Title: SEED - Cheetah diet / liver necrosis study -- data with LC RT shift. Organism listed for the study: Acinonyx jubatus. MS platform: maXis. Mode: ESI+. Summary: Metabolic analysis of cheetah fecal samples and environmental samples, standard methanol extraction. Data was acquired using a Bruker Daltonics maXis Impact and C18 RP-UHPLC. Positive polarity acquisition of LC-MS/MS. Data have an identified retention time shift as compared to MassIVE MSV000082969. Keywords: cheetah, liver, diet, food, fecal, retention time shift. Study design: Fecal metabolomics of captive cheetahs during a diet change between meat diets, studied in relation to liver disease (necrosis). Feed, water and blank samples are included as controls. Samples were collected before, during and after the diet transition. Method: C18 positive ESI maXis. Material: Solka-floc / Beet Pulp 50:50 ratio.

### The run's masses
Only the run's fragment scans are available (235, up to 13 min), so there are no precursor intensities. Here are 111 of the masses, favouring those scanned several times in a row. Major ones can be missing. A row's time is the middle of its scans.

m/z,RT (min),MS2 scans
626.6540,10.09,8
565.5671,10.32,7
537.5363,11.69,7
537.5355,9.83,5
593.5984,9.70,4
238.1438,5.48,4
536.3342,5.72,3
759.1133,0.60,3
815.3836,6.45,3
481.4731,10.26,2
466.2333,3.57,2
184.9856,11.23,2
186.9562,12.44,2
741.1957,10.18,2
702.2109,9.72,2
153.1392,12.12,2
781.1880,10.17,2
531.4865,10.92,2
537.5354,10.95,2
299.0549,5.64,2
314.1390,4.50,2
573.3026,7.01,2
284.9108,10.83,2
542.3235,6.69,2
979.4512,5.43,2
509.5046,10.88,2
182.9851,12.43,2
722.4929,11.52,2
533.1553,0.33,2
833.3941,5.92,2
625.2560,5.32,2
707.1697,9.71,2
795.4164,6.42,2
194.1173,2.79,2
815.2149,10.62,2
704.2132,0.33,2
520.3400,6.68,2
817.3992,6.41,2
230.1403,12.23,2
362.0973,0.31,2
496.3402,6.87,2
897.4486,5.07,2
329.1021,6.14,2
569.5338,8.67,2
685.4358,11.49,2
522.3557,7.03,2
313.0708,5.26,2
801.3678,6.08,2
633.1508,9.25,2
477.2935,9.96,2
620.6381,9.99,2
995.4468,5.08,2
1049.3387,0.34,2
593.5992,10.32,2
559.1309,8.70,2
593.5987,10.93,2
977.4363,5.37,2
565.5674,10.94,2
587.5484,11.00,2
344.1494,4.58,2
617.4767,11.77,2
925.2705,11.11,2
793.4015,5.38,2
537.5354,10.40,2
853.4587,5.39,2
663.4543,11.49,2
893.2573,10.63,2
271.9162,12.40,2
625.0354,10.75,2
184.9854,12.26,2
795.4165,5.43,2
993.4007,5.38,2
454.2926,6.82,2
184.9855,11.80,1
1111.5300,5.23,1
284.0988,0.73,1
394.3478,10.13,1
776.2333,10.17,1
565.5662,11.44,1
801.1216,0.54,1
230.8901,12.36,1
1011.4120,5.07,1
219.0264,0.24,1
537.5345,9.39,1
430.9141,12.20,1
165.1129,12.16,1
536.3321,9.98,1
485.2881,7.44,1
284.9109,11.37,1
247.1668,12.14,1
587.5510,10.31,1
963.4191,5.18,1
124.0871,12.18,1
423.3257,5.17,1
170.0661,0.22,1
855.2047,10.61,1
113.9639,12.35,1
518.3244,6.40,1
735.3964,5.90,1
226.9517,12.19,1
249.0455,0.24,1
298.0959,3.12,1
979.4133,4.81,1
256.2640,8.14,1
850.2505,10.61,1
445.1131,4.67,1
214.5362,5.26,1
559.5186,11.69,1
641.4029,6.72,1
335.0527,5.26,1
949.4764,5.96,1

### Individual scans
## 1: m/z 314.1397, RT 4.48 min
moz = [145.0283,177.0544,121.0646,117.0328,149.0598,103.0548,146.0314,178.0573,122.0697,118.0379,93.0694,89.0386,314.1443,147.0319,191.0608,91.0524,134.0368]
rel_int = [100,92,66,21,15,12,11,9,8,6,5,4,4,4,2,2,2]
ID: feruloyltyramine, C18H19NO4, [M+H]+, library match (level 2). SMILES COc1cc(C=CC(=O)NCCc2ccc(O)cc2)ccc1O. Compound class: Benzenoids > Phenols.
Annotated peaks:
- 89.0386 = C7H5+
- 93.0694 = C7H9+
- 103.0548 = C8H7+
- 117.0328 = C8H5O+ loss of C10H15NO3
- 121.0646 = C8H9O+ (*CCc1ccc(O)cc1)
- 145.0283 = C9H5O2+ loss of C9H15NO2
- 149.0598 = C9H9O2+ (*C=Cc1ccc(O)c(OC)c1)
- 177.0544 = C10H9O3+ feruloyl acylium

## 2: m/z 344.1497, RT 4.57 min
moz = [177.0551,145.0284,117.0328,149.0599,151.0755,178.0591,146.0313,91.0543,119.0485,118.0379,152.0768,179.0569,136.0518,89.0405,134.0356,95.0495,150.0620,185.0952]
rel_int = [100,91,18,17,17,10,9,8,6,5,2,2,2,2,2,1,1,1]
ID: C19H21NO5, seen as [M+H]+. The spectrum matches n-feruloyl-3-methoxytyramine, COc1cc(C=CC(O)=NCCc2ccc(O)c(OC)c2)ccc1O (MSI level 2). (Phenylpropanoids and polyketides / Cinnamic acids and derivatives).
Annotated peaks:
- 95.0495 = C6H7O+
- 117.0328 = C8H5O+
- 119.0485 = C8H7O+
- 145.0284 = C9H5O2+ loss of C10H17NO3
- 149.0599 = C9H9O2+ loss of C10H13NO3
- 151.0755 = C9H11O2+ loss of C10H11NO3
- 177.0551 = C10H9O3+ loss of C9H13NO2

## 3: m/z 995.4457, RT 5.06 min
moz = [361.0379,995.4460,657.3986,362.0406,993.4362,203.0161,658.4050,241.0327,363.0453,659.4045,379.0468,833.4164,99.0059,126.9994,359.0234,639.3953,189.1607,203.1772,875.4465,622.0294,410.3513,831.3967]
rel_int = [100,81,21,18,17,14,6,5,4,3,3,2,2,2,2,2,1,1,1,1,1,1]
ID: Tentatively CC1(C)CCC2(C(=O)OC3OC(CO)C(O)C(O)C3O)CCC3(C)C(=CCC4C5(C)CCC(OC6OC(C(=O)O)C(O)C(OC(OCC(=O)O)C(O)C(=O)O)C6O)C(C)(CO)C5CCC43C)C2C1 or a related isomer (C47H72O21, [M+Na]+). Estimated probability 0.51. Likely class: Prenol lipids.
Ranked candidates for C47H72O21 [M+Na]+:
- CC1(C)CCC2(C(=O)OC3OC(CO)C(O)C(O)C3O)CCC3(C)C(=CCC4C5(C)CCC(OC6OC(C(=O)O)C(O)C(OC(OCC(=O)O)C(O)C(=O)O)C6O)C(C)(CO)C5CCC43C)C2C1 0.28
- not listed 0.72
Annotated peaks:
- 203.0161 = C5H8NaO7+
- 241.0327 = C8H10NaO7+
- 361.0379 = C11H14NaO12+
- 995.4460 = C47H72NaO21+ precursor

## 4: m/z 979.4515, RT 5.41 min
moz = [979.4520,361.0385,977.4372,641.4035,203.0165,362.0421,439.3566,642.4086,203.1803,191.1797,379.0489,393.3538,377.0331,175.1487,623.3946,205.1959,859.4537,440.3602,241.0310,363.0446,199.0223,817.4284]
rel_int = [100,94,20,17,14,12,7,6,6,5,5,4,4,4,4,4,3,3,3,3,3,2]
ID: Likely Betavulgaroside III, CC1(C)CCC2(C(=O)OC3OC(CO)C(O)C(O)C3O)CCC3(C)C(=CCC4C5(C)CCC(OC6OC(C(=O)O)C(O)C(OC(OCC(=O)O)C(O)C(=O)O)C6O)C(C)(C)C5CCC43C)C2C1 or a close isomer (C47H72O20, [M+Na]+). Estimated probability 0.76. Likely class: Prenol lipids.
Annotated peaks:
- 191.1797 = C14H23+
- 203.0165 = C5H8NaO7+
- 203.1803 = C15H23+
- 361.0385 = C11H14NaO12+
- 377.0331 = C11H14NaO13+
- 379.0489 = C11H16NaO13+
- 979.4520 = C47H72NaO20+ precursor

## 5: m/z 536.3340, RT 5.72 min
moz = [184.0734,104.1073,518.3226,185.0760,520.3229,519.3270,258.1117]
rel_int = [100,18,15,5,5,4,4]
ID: A weak lead: LPC 18:2;O, C26H50NO8P, [M+H]+. Estimated probability 0.92.
Annotated peaks:
- 104.1073 = C5H14NO+
- 184.0734 = C5H15NO4P+
- 258.1117 = C15H16NO3+
- 518.3226 = C26H49NO7P+ loss of H2O

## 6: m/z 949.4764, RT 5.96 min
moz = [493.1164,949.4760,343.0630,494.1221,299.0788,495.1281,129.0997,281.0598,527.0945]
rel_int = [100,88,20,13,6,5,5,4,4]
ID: Tentatively CC1(C)CCC2(C(=O)O)CCC3(C)C(=CCC4C5(C)CCC(OC6OC(C(=O)O)C(O)C(OC7OCC(O)C(O)C7O)C6OC6OC(CO)C(O)C(O)C6O)C(C)(C)C5CCC43C)C2C1 or a related isomer (C47H74O18, [M+Na]+). Estimated probability 0.53.
Ranked candidates for C47H74O18 [M+Na]+:
- CC1(C)CCC2(C(=O)O)CCC3(C)C(=CCC4C5(C)CCC(OC6OC(C(=O)O)C(O)C(OC7OCC(O)C(O)C7O)C6OC6OC(CO)C(O)C(O)C6O)C(C)(C)C5CCC43C)C2C1 0.43
- Durupcoside B, CC1(C)CCC2(C(=O)O)CCC3(C)C(=CCC4C5(C)CCC(OC6OC(C(=O)O)C(O)C(OC7OC(CO)C(O)C(O)C7O)C6OC6OCC(O)C(O)C6O)C(C)(C)C5CCC43C)C2C1 0.06
- Durupcoside A, CC1(C)CCC2(C(=O)O)CCC3(C)C(=CCC4C5(C)CCC(OC6OC(C(=O)O)C(OC7OC(CO)C(O)C7O)C(O)C6OC6OC(CO)C(O)C(O)C6O)C(C)(C)C5CCC43C)C2C1 0.06
- CC1(C)CCC2(C(=O)O)CCC3(C)C(=CCC4C5(C)CCC(OC6OC(C(=O)O)C(OC7OC(CO)C(O)C7O)C(OC7OC(CO)C(O)C(O)C7O)C6O)C(C)(C)C5CCC43C)C2C1 0.05
- CC1(C)CCC2(C(=O)O)CCC3(C)C(=CCC4C5(C)CCC(OC6OC(C(=O)O)C(OC7OCC(O)C(O)C7O)C(O)C6OC6OC(CO)C(O)C(O)C6O)C(C)(C)C5CCC43C)C2C1 0.05
- not listed 0.35
Annotated peaks:
- 343.0630 = C12H16NaO10+
- 493.1164 = C17H26NaO15+
- 949.4760 = C47H74NaO18+ precursor

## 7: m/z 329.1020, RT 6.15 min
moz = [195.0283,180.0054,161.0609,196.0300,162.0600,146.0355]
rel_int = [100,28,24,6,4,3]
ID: [M+H]+ of C18H16O6, probably Betagarin, COc1ccccc1C1CC(=O)c2c(cc3c(c2OC)OCO3)O1. Estimated probability 0.74. Likely class: Flavonoids.
Ranked candidates for C18H16O6 [M+H]+:
- Betagarin, COc1ccccc1C1CC(=O)c2c(cc3c(c2OC)OCO3)O1 0.74
- not listed 0.26
Annotated peaks:
- 195.0283 = C9H7O5+ loss of C9H10O

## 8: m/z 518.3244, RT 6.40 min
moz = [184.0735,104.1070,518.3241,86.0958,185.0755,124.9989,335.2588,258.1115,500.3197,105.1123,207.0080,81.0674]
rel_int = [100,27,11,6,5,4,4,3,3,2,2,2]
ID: Lipid: LPC 18:3 (C26H48NO7P, [M+H]+).
Annotated peaks:
- 86.0958 = C5H12N+
- 104.1070 = C5H14NO+
- 184.0735 = C5H15NO4P+
- 518.3241 = C26H49NO7P+ precursor

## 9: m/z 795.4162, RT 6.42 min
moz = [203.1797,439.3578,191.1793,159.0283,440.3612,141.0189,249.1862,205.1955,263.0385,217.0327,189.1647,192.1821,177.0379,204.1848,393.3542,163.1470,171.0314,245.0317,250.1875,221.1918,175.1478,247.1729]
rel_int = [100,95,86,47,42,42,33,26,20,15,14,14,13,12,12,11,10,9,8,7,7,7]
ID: Tentatively Betavulgaroside IV, CC1(C)CCC2(C(=O)O)CCC3(C)C(=CCC4C5(C)CCC(OC6OC(C(=O)O)C(O)C(OC(OCC(=O)O)C(O)C(=O)O)C6O)C(C)(C)C5CCC43C)C2C1 or a related isomer (C41H62O15, [M+H]+). Estimated probability 0.52.
Ranked candidates for C41H62O15 [M+H]+:
- Betavulgaroside IV, CC1(C)CCC2(C(=O)O)CCC3(C)C(=CCC4C5(C)CCC(OC6OC(C(=O)O)C(O)C(OC(OCC(=O)O)C(O)C(=O)O)C6O)C(C)(C)C5CCC43C)C2C1 0.40
- not listed 0.60
Annotated peaks:
- 141.0189 = C6H5O4+
- 159.0283 = C6H7O5+
- 175.1478 = C13H19+
- 189.1647 = C14H21+
- 191.1793 = C14H23+
- 203.1797 = C15H23+
- 205.1955 = C15H25+
- 439.3578 = C30H47O2+

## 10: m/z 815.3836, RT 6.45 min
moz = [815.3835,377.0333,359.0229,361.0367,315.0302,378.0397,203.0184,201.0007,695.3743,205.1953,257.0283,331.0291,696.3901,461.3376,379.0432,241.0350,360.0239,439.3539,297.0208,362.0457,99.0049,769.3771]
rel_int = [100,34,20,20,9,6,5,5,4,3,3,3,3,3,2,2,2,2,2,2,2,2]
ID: Tentatively Betavulgaroside II, CC1(C)CCC2(C(=O)O)CCC3(C)C(=CCC4C5(C)CCC(OC6OC(C(=O)O)C7OC(O)(C(=O)O)C(OCC(=O)O)OC7C6O)C(C)(C)C5CCC43C)C2C1 or a related isomer (C41H60O15, [M+Na]+). Estimated probability 0.55.
Annotated peaks:
- 99.0049 = C2H4NaO3+
- 201.0007 = C5H6NaO7+
- 203.0184 = C7H7O7+
- 205.1953 = C15H25+
- 241.0350 = C10H9O7+
- 297.0208 = C10H10NaO9+
- 331.0291 = C12H11O11+
- 359.0229 = C11H12NaO12+
- 361.0367 = C11H14NaO12+
- 377.0333 = C11H14NaO13+
- 378.0397 = C11H15NaO13+•
- 439.3539 = C28H48NaO2+
- 461.3376 = C30H46NaO2+
- 769.3771 = C40H58NaO13+ loss of CH2O2
- 815.3835 = C41H60NaO15+ precursor

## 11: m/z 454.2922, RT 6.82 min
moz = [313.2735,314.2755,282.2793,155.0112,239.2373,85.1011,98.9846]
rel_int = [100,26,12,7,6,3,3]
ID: Lipid: LPE 16:0 (C21H44NO7P, [M+H]+). Branching and the place of the chain on the backbone are not determined.
Annotated peaks:
- 155.0112 = C3H8O5P+
- 239.2373 = C16H31O+
- 282.2793 = C18H36NO+ loss of C3H9O6P
- 313.2735 = C19H37O3+ loss of C2H8NO4P

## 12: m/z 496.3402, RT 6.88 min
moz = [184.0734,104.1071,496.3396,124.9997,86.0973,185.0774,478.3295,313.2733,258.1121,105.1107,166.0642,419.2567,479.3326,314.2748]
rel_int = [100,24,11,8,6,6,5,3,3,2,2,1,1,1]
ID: Level 3: LPC 16:0 | C24H50NO7P | [M+H]+.
Annotated peaks:
- 86.0973 = C5H12N+
- 104.1071 = C5H14NO+
- 124.9997 = C2H6O4P+
- 184.0734 = C5H15NO4P+
- 478.3295 = C24H49NO6P+ loss of H2O
- 496.3396 = C24H51NO7P+ precursor

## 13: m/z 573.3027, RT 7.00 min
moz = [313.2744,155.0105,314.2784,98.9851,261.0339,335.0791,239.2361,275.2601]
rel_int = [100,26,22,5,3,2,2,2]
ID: Likely the lipid LPI 16:0 (C25H49O12P, [M+H]+). Estimated probability 0.90.
Annotated peaks:
- 98.9851 = H4O4P+
- 155.0105 = C3H8O5P+
- 313.2744 = C19H37O3+

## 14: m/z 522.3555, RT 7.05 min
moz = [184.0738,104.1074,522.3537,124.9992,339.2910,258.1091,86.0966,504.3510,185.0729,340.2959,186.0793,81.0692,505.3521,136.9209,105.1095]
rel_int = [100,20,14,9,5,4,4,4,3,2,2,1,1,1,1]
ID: [M+H]+ of LPC 18:1, C26H52NO7P (rule-based lipid annotation).
Annotated peaks:
- 104.1074 = C5H14NO+
- 124.9992 = C2H6O4P+
- 184.0738 = C5H15NO4P+
- 339.2910 = C21H39O3+ loss of C5H14NO4P
- 522.3537 = C26H53NO7P+ precursor

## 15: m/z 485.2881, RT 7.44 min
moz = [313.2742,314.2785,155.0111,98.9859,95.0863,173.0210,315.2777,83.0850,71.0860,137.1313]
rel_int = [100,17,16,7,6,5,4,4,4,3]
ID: [M+H]+ of LPG 16:0, C22H45O9P; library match, given at the level the spectrum supports. Class: lysophosphatidylglycerol.
Annotated peaks:
- 155.0111 = C3H8O5P+
- 173.0210 = C3H10O6P+
- 313.2742 = C19H37O3+ loss of C3H9O6P

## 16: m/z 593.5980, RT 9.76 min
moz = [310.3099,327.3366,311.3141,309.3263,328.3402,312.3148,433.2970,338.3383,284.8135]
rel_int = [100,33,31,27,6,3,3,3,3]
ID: Likely CCCCCCCCCCCCCCCCCC(=O)NCCNC(=O)CCCCCCCCCCCCCCCCC or a close isomer (C38H76N2O2, [M+H]+). Estimated probability 0.75. Likely class: Fatty Acyls.
Annotated peaks:
- 309.3263 = C20H41N2+
- 310.3099 = C20H40NO+
- 327.3366 = C20H43N2O+

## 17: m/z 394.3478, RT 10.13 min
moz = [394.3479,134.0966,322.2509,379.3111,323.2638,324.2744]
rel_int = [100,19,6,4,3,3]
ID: [M+H]+ of C28H43N, probably DODPA, CC(C)(C)CC(C)(C)c1ccc(Nc2ccc(C(C)(C)CC(C)(C)C)cc2)cc1. Estimated probability 0.72. Likely class: Benzene and substituted derivatives. A better scan would help confirm this.
Ranked candidates for C28H43N [M+H]+:
- DODPA, CC(C)(C)CC(C)(C)c1ccc(Nc2ccc(C(C)(C)CC(C)(C)C)cc2)cc1 0.72
- CCC(C)CC(C)(C)c1ccc(Nc2ccc(C(C)(C)CC(C)(C)C)cc2)cc1 0.06
- not listed 0.22
Annotated peaks:
- 134.0966 = C9H12N+
- 394.3479 = C28H44N+ precursor

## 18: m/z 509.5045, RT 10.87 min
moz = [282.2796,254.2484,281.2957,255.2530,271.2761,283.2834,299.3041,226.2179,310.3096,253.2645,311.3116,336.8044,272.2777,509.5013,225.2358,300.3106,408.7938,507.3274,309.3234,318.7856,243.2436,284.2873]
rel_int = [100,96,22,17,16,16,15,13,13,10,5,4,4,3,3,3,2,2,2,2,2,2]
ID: Tentatively N-[2-(tetradecanoylamino)ethyl]hexadecanamide, CCCCCCCCCCCCCCCC(=O)NCCNC(=O)CCCCCCCCCCCCC or a related isomer (C32H64N2O2, [M+H]+). A better scan would help confirm this. Estimated probability 0.62.
Annotated peaks:
- 253.2645 = C16H33N2+
- 254.2484 = C16H32NO+
- 281.2957 = C18H37N2+
- 282.2796 = C18H36NO+
- 310.3096 = C20H40NO+ loss of C12H25NO
- 509.5013 = C32H65N2O2+ precursor

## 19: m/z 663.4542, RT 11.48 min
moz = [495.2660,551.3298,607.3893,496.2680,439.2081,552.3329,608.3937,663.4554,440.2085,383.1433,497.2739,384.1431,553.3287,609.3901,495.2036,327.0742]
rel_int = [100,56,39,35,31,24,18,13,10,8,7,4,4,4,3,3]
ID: Level 2: Tris(2,4-di-tert-butylphenyl)phosphate | C42H63O4P | [M+H]+ | CC(C)(C)c1ccc(OP(=O)(Oc2ccc(C(C)(C)C)cc2C(C)(C)C)Oc2ccc(C(C)(C)C)cc2C(C)(C)C)c(C(C)(C)C)c1. (Organic phosphoric acids and derivatives).
Annotated peaks:
- 495.2660 = C30H40O4P+ loss of C12H24
- 551.3298 = C34H48O4P+ loss of C8H16
- 607.3893 = C38H56O4P+ loss of C4H8
- 663.4554 = C42H64O4P+ precursor

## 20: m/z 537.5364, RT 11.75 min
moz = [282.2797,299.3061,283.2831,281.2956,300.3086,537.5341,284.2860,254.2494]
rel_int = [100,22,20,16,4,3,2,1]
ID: Tentatively N-[2-(hexadecanoylamino)ethyl]hexadecanamide, CCCCCCCCCCCCCCCC(=O)NCCNC(=O)CCCCCCCCCCCCCCC or a related isomer (C34H68N2O2, [M+H]+). Estimated probability 0.68. Likely class: Fatty Acyls.
Annotated peaks:
- 281.2956 = C18H37N2+
- 282.2797 = C18H36NO+
- 299.3061 = C18H39N2O+
- 537.5341 = C34H69N2O2+ precursor

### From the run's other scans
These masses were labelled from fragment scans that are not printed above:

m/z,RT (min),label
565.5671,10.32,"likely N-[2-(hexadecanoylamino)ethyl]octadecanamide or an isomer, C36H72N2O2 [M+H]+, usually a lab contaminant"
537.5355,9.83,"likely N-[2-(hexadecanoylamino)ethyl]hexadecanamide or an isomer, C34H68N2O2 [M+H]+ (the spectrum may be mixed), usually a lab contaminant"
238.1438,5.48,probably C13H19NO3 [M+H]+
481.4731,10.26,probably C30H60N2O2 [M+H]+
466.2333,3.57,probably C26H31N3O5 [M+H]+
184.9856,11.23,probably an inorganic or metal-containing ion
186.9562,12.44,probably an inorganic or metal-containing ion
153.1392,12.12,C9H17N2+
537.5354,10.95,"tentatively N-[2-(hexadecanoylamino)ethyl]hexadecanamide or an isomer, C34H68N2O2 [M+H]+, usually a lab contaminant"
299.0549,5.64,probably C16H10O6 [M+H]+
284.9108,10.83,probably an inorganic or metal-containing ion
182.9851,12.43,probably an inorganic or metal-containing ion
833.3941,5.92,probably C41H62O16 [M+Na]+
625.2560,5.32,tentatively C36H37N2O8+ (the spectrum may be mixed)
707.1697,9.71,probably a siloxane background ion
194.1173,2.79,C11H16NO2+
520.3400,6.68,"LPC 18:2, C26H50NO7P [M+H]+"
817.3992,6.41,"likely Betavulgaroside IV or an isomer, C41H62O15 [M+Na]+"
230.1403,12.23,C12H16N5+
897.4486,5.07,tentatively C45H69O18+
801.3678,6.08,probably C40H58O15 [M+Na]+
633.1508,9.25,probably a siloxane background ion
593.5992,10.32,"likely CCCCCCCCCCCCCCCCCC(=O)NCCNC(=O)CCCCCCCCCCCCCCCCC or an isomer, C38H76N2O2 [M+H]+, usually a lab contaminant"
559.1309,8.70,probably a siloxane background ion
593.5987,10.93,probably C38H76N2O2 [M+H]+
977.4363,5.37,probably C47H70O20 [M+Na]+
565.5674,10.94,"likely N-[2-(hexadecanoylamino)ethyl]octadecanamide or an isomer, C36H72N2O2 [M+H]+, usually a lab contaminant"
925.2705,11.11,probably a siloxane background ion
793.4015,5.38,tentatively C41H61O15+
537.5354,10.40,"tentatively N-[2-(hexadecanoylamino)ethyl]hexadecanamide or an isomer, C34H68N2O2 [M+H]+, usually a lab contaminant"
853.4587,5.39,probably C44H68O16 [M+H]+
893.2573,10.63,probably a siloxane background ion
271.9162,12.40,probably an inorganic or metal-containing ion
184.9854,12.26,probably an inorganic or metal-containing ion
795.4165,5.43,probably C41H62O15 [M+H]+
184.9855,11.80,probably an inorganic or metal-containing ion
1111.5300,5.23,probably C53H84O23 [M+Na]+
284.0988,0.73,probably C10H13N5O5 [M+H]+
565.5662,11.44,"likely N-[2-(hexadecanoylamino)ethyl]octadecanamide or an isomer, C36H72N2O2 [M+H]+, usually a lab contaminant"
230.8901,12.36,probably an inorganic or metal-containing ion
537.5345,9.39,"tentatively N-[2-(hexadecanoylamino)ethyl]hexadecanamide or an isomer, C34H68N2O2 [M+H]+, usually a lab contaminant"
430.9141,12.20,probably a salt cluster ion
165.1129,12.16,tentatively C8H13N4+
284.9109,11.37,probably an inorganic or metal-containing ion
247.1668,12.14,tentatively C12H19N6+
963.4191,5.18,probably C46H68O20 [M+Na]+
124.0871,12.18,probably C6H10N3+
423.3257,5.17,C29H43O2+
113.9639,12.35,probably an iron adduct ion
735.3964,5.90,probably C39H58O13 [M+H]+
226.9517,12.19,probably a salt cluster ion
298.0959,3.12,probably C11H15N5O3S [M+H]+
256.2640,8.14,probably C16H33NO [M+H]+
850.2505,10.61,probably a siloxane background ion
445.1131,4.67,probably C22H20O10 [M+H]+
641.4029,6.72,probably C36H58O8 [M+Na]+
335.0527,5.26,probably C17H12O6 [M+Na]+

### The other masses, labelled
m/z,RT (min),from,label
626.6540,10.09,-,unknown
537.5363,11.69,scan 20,"tentatively N-[2-(hexadecanoylamino)ethyl]hexadecanamide or an isomer, C34H68N2O2 [M+H]+, usually a lab contaminant"
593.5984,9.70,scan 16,"likely CCCCCCCCCCCCCCCCCC(=O)NCCNC(=O)CCCCCCCCCCCCCCCCC or an isomer, C38H76N2O2 [M+H]+, usually a lab contaminant"
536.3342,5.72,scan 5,"tentatively LPC 18:2;O, C26H50NO8P [M+H]+"
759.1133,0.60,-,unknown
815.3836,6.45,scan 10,"tentatively Betavulgaroside II or an isomer, C41H60O15 [M+Na]+"
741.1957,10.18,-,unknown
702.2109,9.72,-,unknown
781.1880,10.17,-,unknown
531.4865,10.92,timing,"probably [M+Na]+ of the molecule that gives 509.5046 (C32H64N2O2), usually a lab contaminant"
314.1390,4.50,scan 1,"putatively feruloyltyramine, C18H19NO4 [M+H]+"
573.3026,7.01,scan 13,"likely LPI 16:0, C25H49O12P [M+H]+"
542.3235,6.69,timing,probably [M+Na]+ of the molecule that gives 520.3400 (LPC 18:2)
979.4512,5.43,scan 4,"likely Betavulgaroside III or an isomer, C47H72O20 [M+Na]+"
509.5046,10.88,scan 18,"tentatively N-[2-(tetradecanoylamino)ethyl]hexadecanamide or an isomer, C32H64N2O2 [M+H]+, usually a lab contaminant"
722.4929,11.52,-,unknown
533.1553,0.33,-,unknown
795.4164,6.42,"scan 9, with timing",probably [M+H]+ of the molecule that gives 817.3992 (likely Betavulgaroside IV or an isomer)
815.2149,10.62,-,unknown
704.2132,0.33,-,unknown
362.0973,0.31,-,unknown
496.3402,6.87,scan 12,"LPC 16:0, C24H50NO7P [M+H]+"
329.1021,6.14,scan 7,"likely Betagarin, C18H16O6 [M+H]+"
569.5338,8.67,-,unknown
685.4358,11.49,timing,"probably [M+Na]+ of the molecule that gives 663.4543 (putatively Tris(2,4-di-tert-butylphenyl)phosphate), usually a lab contaminant"
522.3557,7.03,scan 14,"LPC 18:1, C26H52NO7P [M+H]+"
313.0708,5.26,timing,probably [M+H]+ of the molecule that gives 335.0527 (C17H12O6)
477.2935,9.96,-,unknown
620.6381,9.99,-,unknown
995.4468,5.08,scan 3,"tentatively CC1(C)CCC2(C(=O)OC3OC(CO)C(O)C(O)C3O)CCC3(C)C(=CCC4C5(C)CCC(OC6OC(C(=O)O)C(O)C(OC(OCC(=O)O)C(O)C(=O)O)C6O)C(C)(CO)C5CCC43C)C2C1 or an isomer, C47H72O21 [M+Na]+"
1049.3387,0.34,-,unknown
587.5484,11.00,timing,"probably [M+Na]+ of the molecule that gives 565.5674 (likely N-[2-(hexadecanoylamino)ethyl]octadecanamide or an isomer), usually a lab contaminant"
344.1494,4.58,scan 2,"putatively n-feruloyl-3-methoxytyramine, C19H21NO5 [M+H]+"
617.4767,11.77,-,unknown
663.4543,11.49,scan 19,"putatively Tris(2,4-di-tert-butylphenyl)phosphate, C42H63O4P [M+H]+, usually a lab contaminant"
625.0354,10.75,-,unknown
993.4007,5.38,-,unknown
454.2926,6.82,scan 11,"LPE 16:0, C21H44NO7P [M+H]+"
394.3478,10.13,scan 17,"likely DODPA, C28H43N [M+H]+, usually a lab contaminant"
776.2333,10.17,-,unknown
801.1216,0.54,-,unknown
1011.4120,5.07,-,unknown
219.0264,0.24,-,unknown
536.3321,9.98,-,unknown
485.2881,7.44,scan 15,"putatively LPG 16:0, C22H45O9P [M+H]+"
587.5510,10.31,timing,"probably [M+Na]+ of the molecule that gives 565.5671 (likely N-[2-(hexadecanoylamino)ethyl]octadecanamide or an isomer), usually a lab contaminant"
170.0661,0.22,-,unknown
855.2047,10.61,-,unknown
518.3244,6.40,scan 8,"LPC 18:3, C26H48NO7P [M+H]+"
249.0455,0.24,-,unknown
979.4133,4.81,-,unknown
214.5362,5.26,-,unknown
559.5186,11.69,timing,"probably [M+Na]+ of the molecule that gives 537.5363 (tentatively N-[2-(hexadecanoylamino)ethyl]hexadecanamide or an isomer), usually a lab contaminant"
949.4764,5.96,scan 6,"tentatively CC1(C)CCC2(C(=O)O)CCC3(C)C(=CCC4C5(C)CCC(OC6OC(C(=O)O)C(O)C(OC7OCC(O)C(O)C7O)C6OC6OC(CO)C(O)C(O)C6O)C(C)(C)C5CCC43C)C2C1 or an isomer, C47H74O18 [M+Na]+"

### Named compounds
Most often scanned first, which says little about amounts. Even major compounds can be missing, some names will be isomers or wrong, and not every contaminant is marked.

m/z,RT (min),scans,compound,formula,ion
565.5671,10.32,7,"likely N-[2-(hexadecanoylamino)ethyl]octadecanamide or an isomer, usually a lab contaminant",C36H72N2O2,[M+H]+
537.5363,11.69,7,"tentatively N-[2-(hexadecanoylamino)ethyl]hexadecanamide or an isomer, usually a lab contaminant",C34H68N2O2,[M+H]+
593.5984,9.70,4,"likely CCCCCCCCCCCCCCCCCC(=O)NCCNC(=O)CCCCCCCCCCCCCCCCC or an isomer, usually a lab contaminant",C38H76N2O2,[M+H]+
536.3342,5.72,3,tentatively LPC 18:2;O,C26H50NO8P,[M+H]+
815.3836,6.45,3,tentatively Betavulgaroside II or an isomer,C41H60O15,[M+Na]+
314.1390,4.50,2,putatively feruloyltyramine,C18H19NO4,[M+H]+
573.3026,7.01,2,likely LPI 16:0,C25H49O12P,[M+H]+
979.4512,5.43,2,likely Betavulgaroside III or an isomer,C47H72O20,[M+Na]+
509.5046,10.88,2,"tentatively N-[2-(tetradecanoylamino)ethyl]hexadecanamide or an isomer, usually a lab contaminant",C32H64N2O2,[M+H]+
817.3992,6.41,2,likely Betavulgaroside IV or an isomer,C41H62O15,[M+Na]+
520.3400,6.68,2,LPC 18:2,C26H50NO7P,[M+H]+
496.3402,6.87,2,LPC 16:0,C24H50NO7P,[M+H]+
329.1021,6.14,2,likely Betagarin,C18H16O6,[M+H]+
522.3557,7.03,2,LPC 18:1,C26H52NO7P,[M+H]+
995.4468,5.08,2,tentatively CC1(C)CCC2(C(=O)OC3OC(CO)C(O)C(O)C3O)CCC3(C)C(=CCC4C5(C)CCC(OC6OC(C(=O)O)C(O)C(OC(OCC(=O)O)C(O)C(=O)O)C6O)C(C)(CO)C5CCC43C)C2C1 or an isomer,C47H72O21,[M+Na]+
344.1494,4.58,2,putatively n-feruloyl-3-methoxytyramine,C19H21NO5,[M+H]+
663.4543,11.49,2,"putatively Tris(2,4-di-tert-butylphenyl)phosphate, usually a lab contaminant",C42H63O4P,[M+H]+
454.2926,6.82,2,LPE 16:0,C21H44NO7P,[M+H]+
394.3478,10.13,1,"likely DODPA, usually a lab contaminant",C28H43N,[M+H]+
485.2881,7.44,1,putatively LPG 16:0,C22H45O9P,[M+H]+
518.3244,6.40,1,LPC 18:3,C26H48NO7P,[M+H]+
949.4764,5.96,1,tentatively CC1(C)CCC2(C(=O)O)CCC3(C)C(=CCC4C5(C)CCC(OC6OC(C(=O)O)C(O)C(OC7OCC(O)C(O)C7O)C6OC6OC(CO)C(O)C(O)C6O)C(C)(C)C5CCC43C)C2C1 or an isomer,C47H74O18,[M+Na]+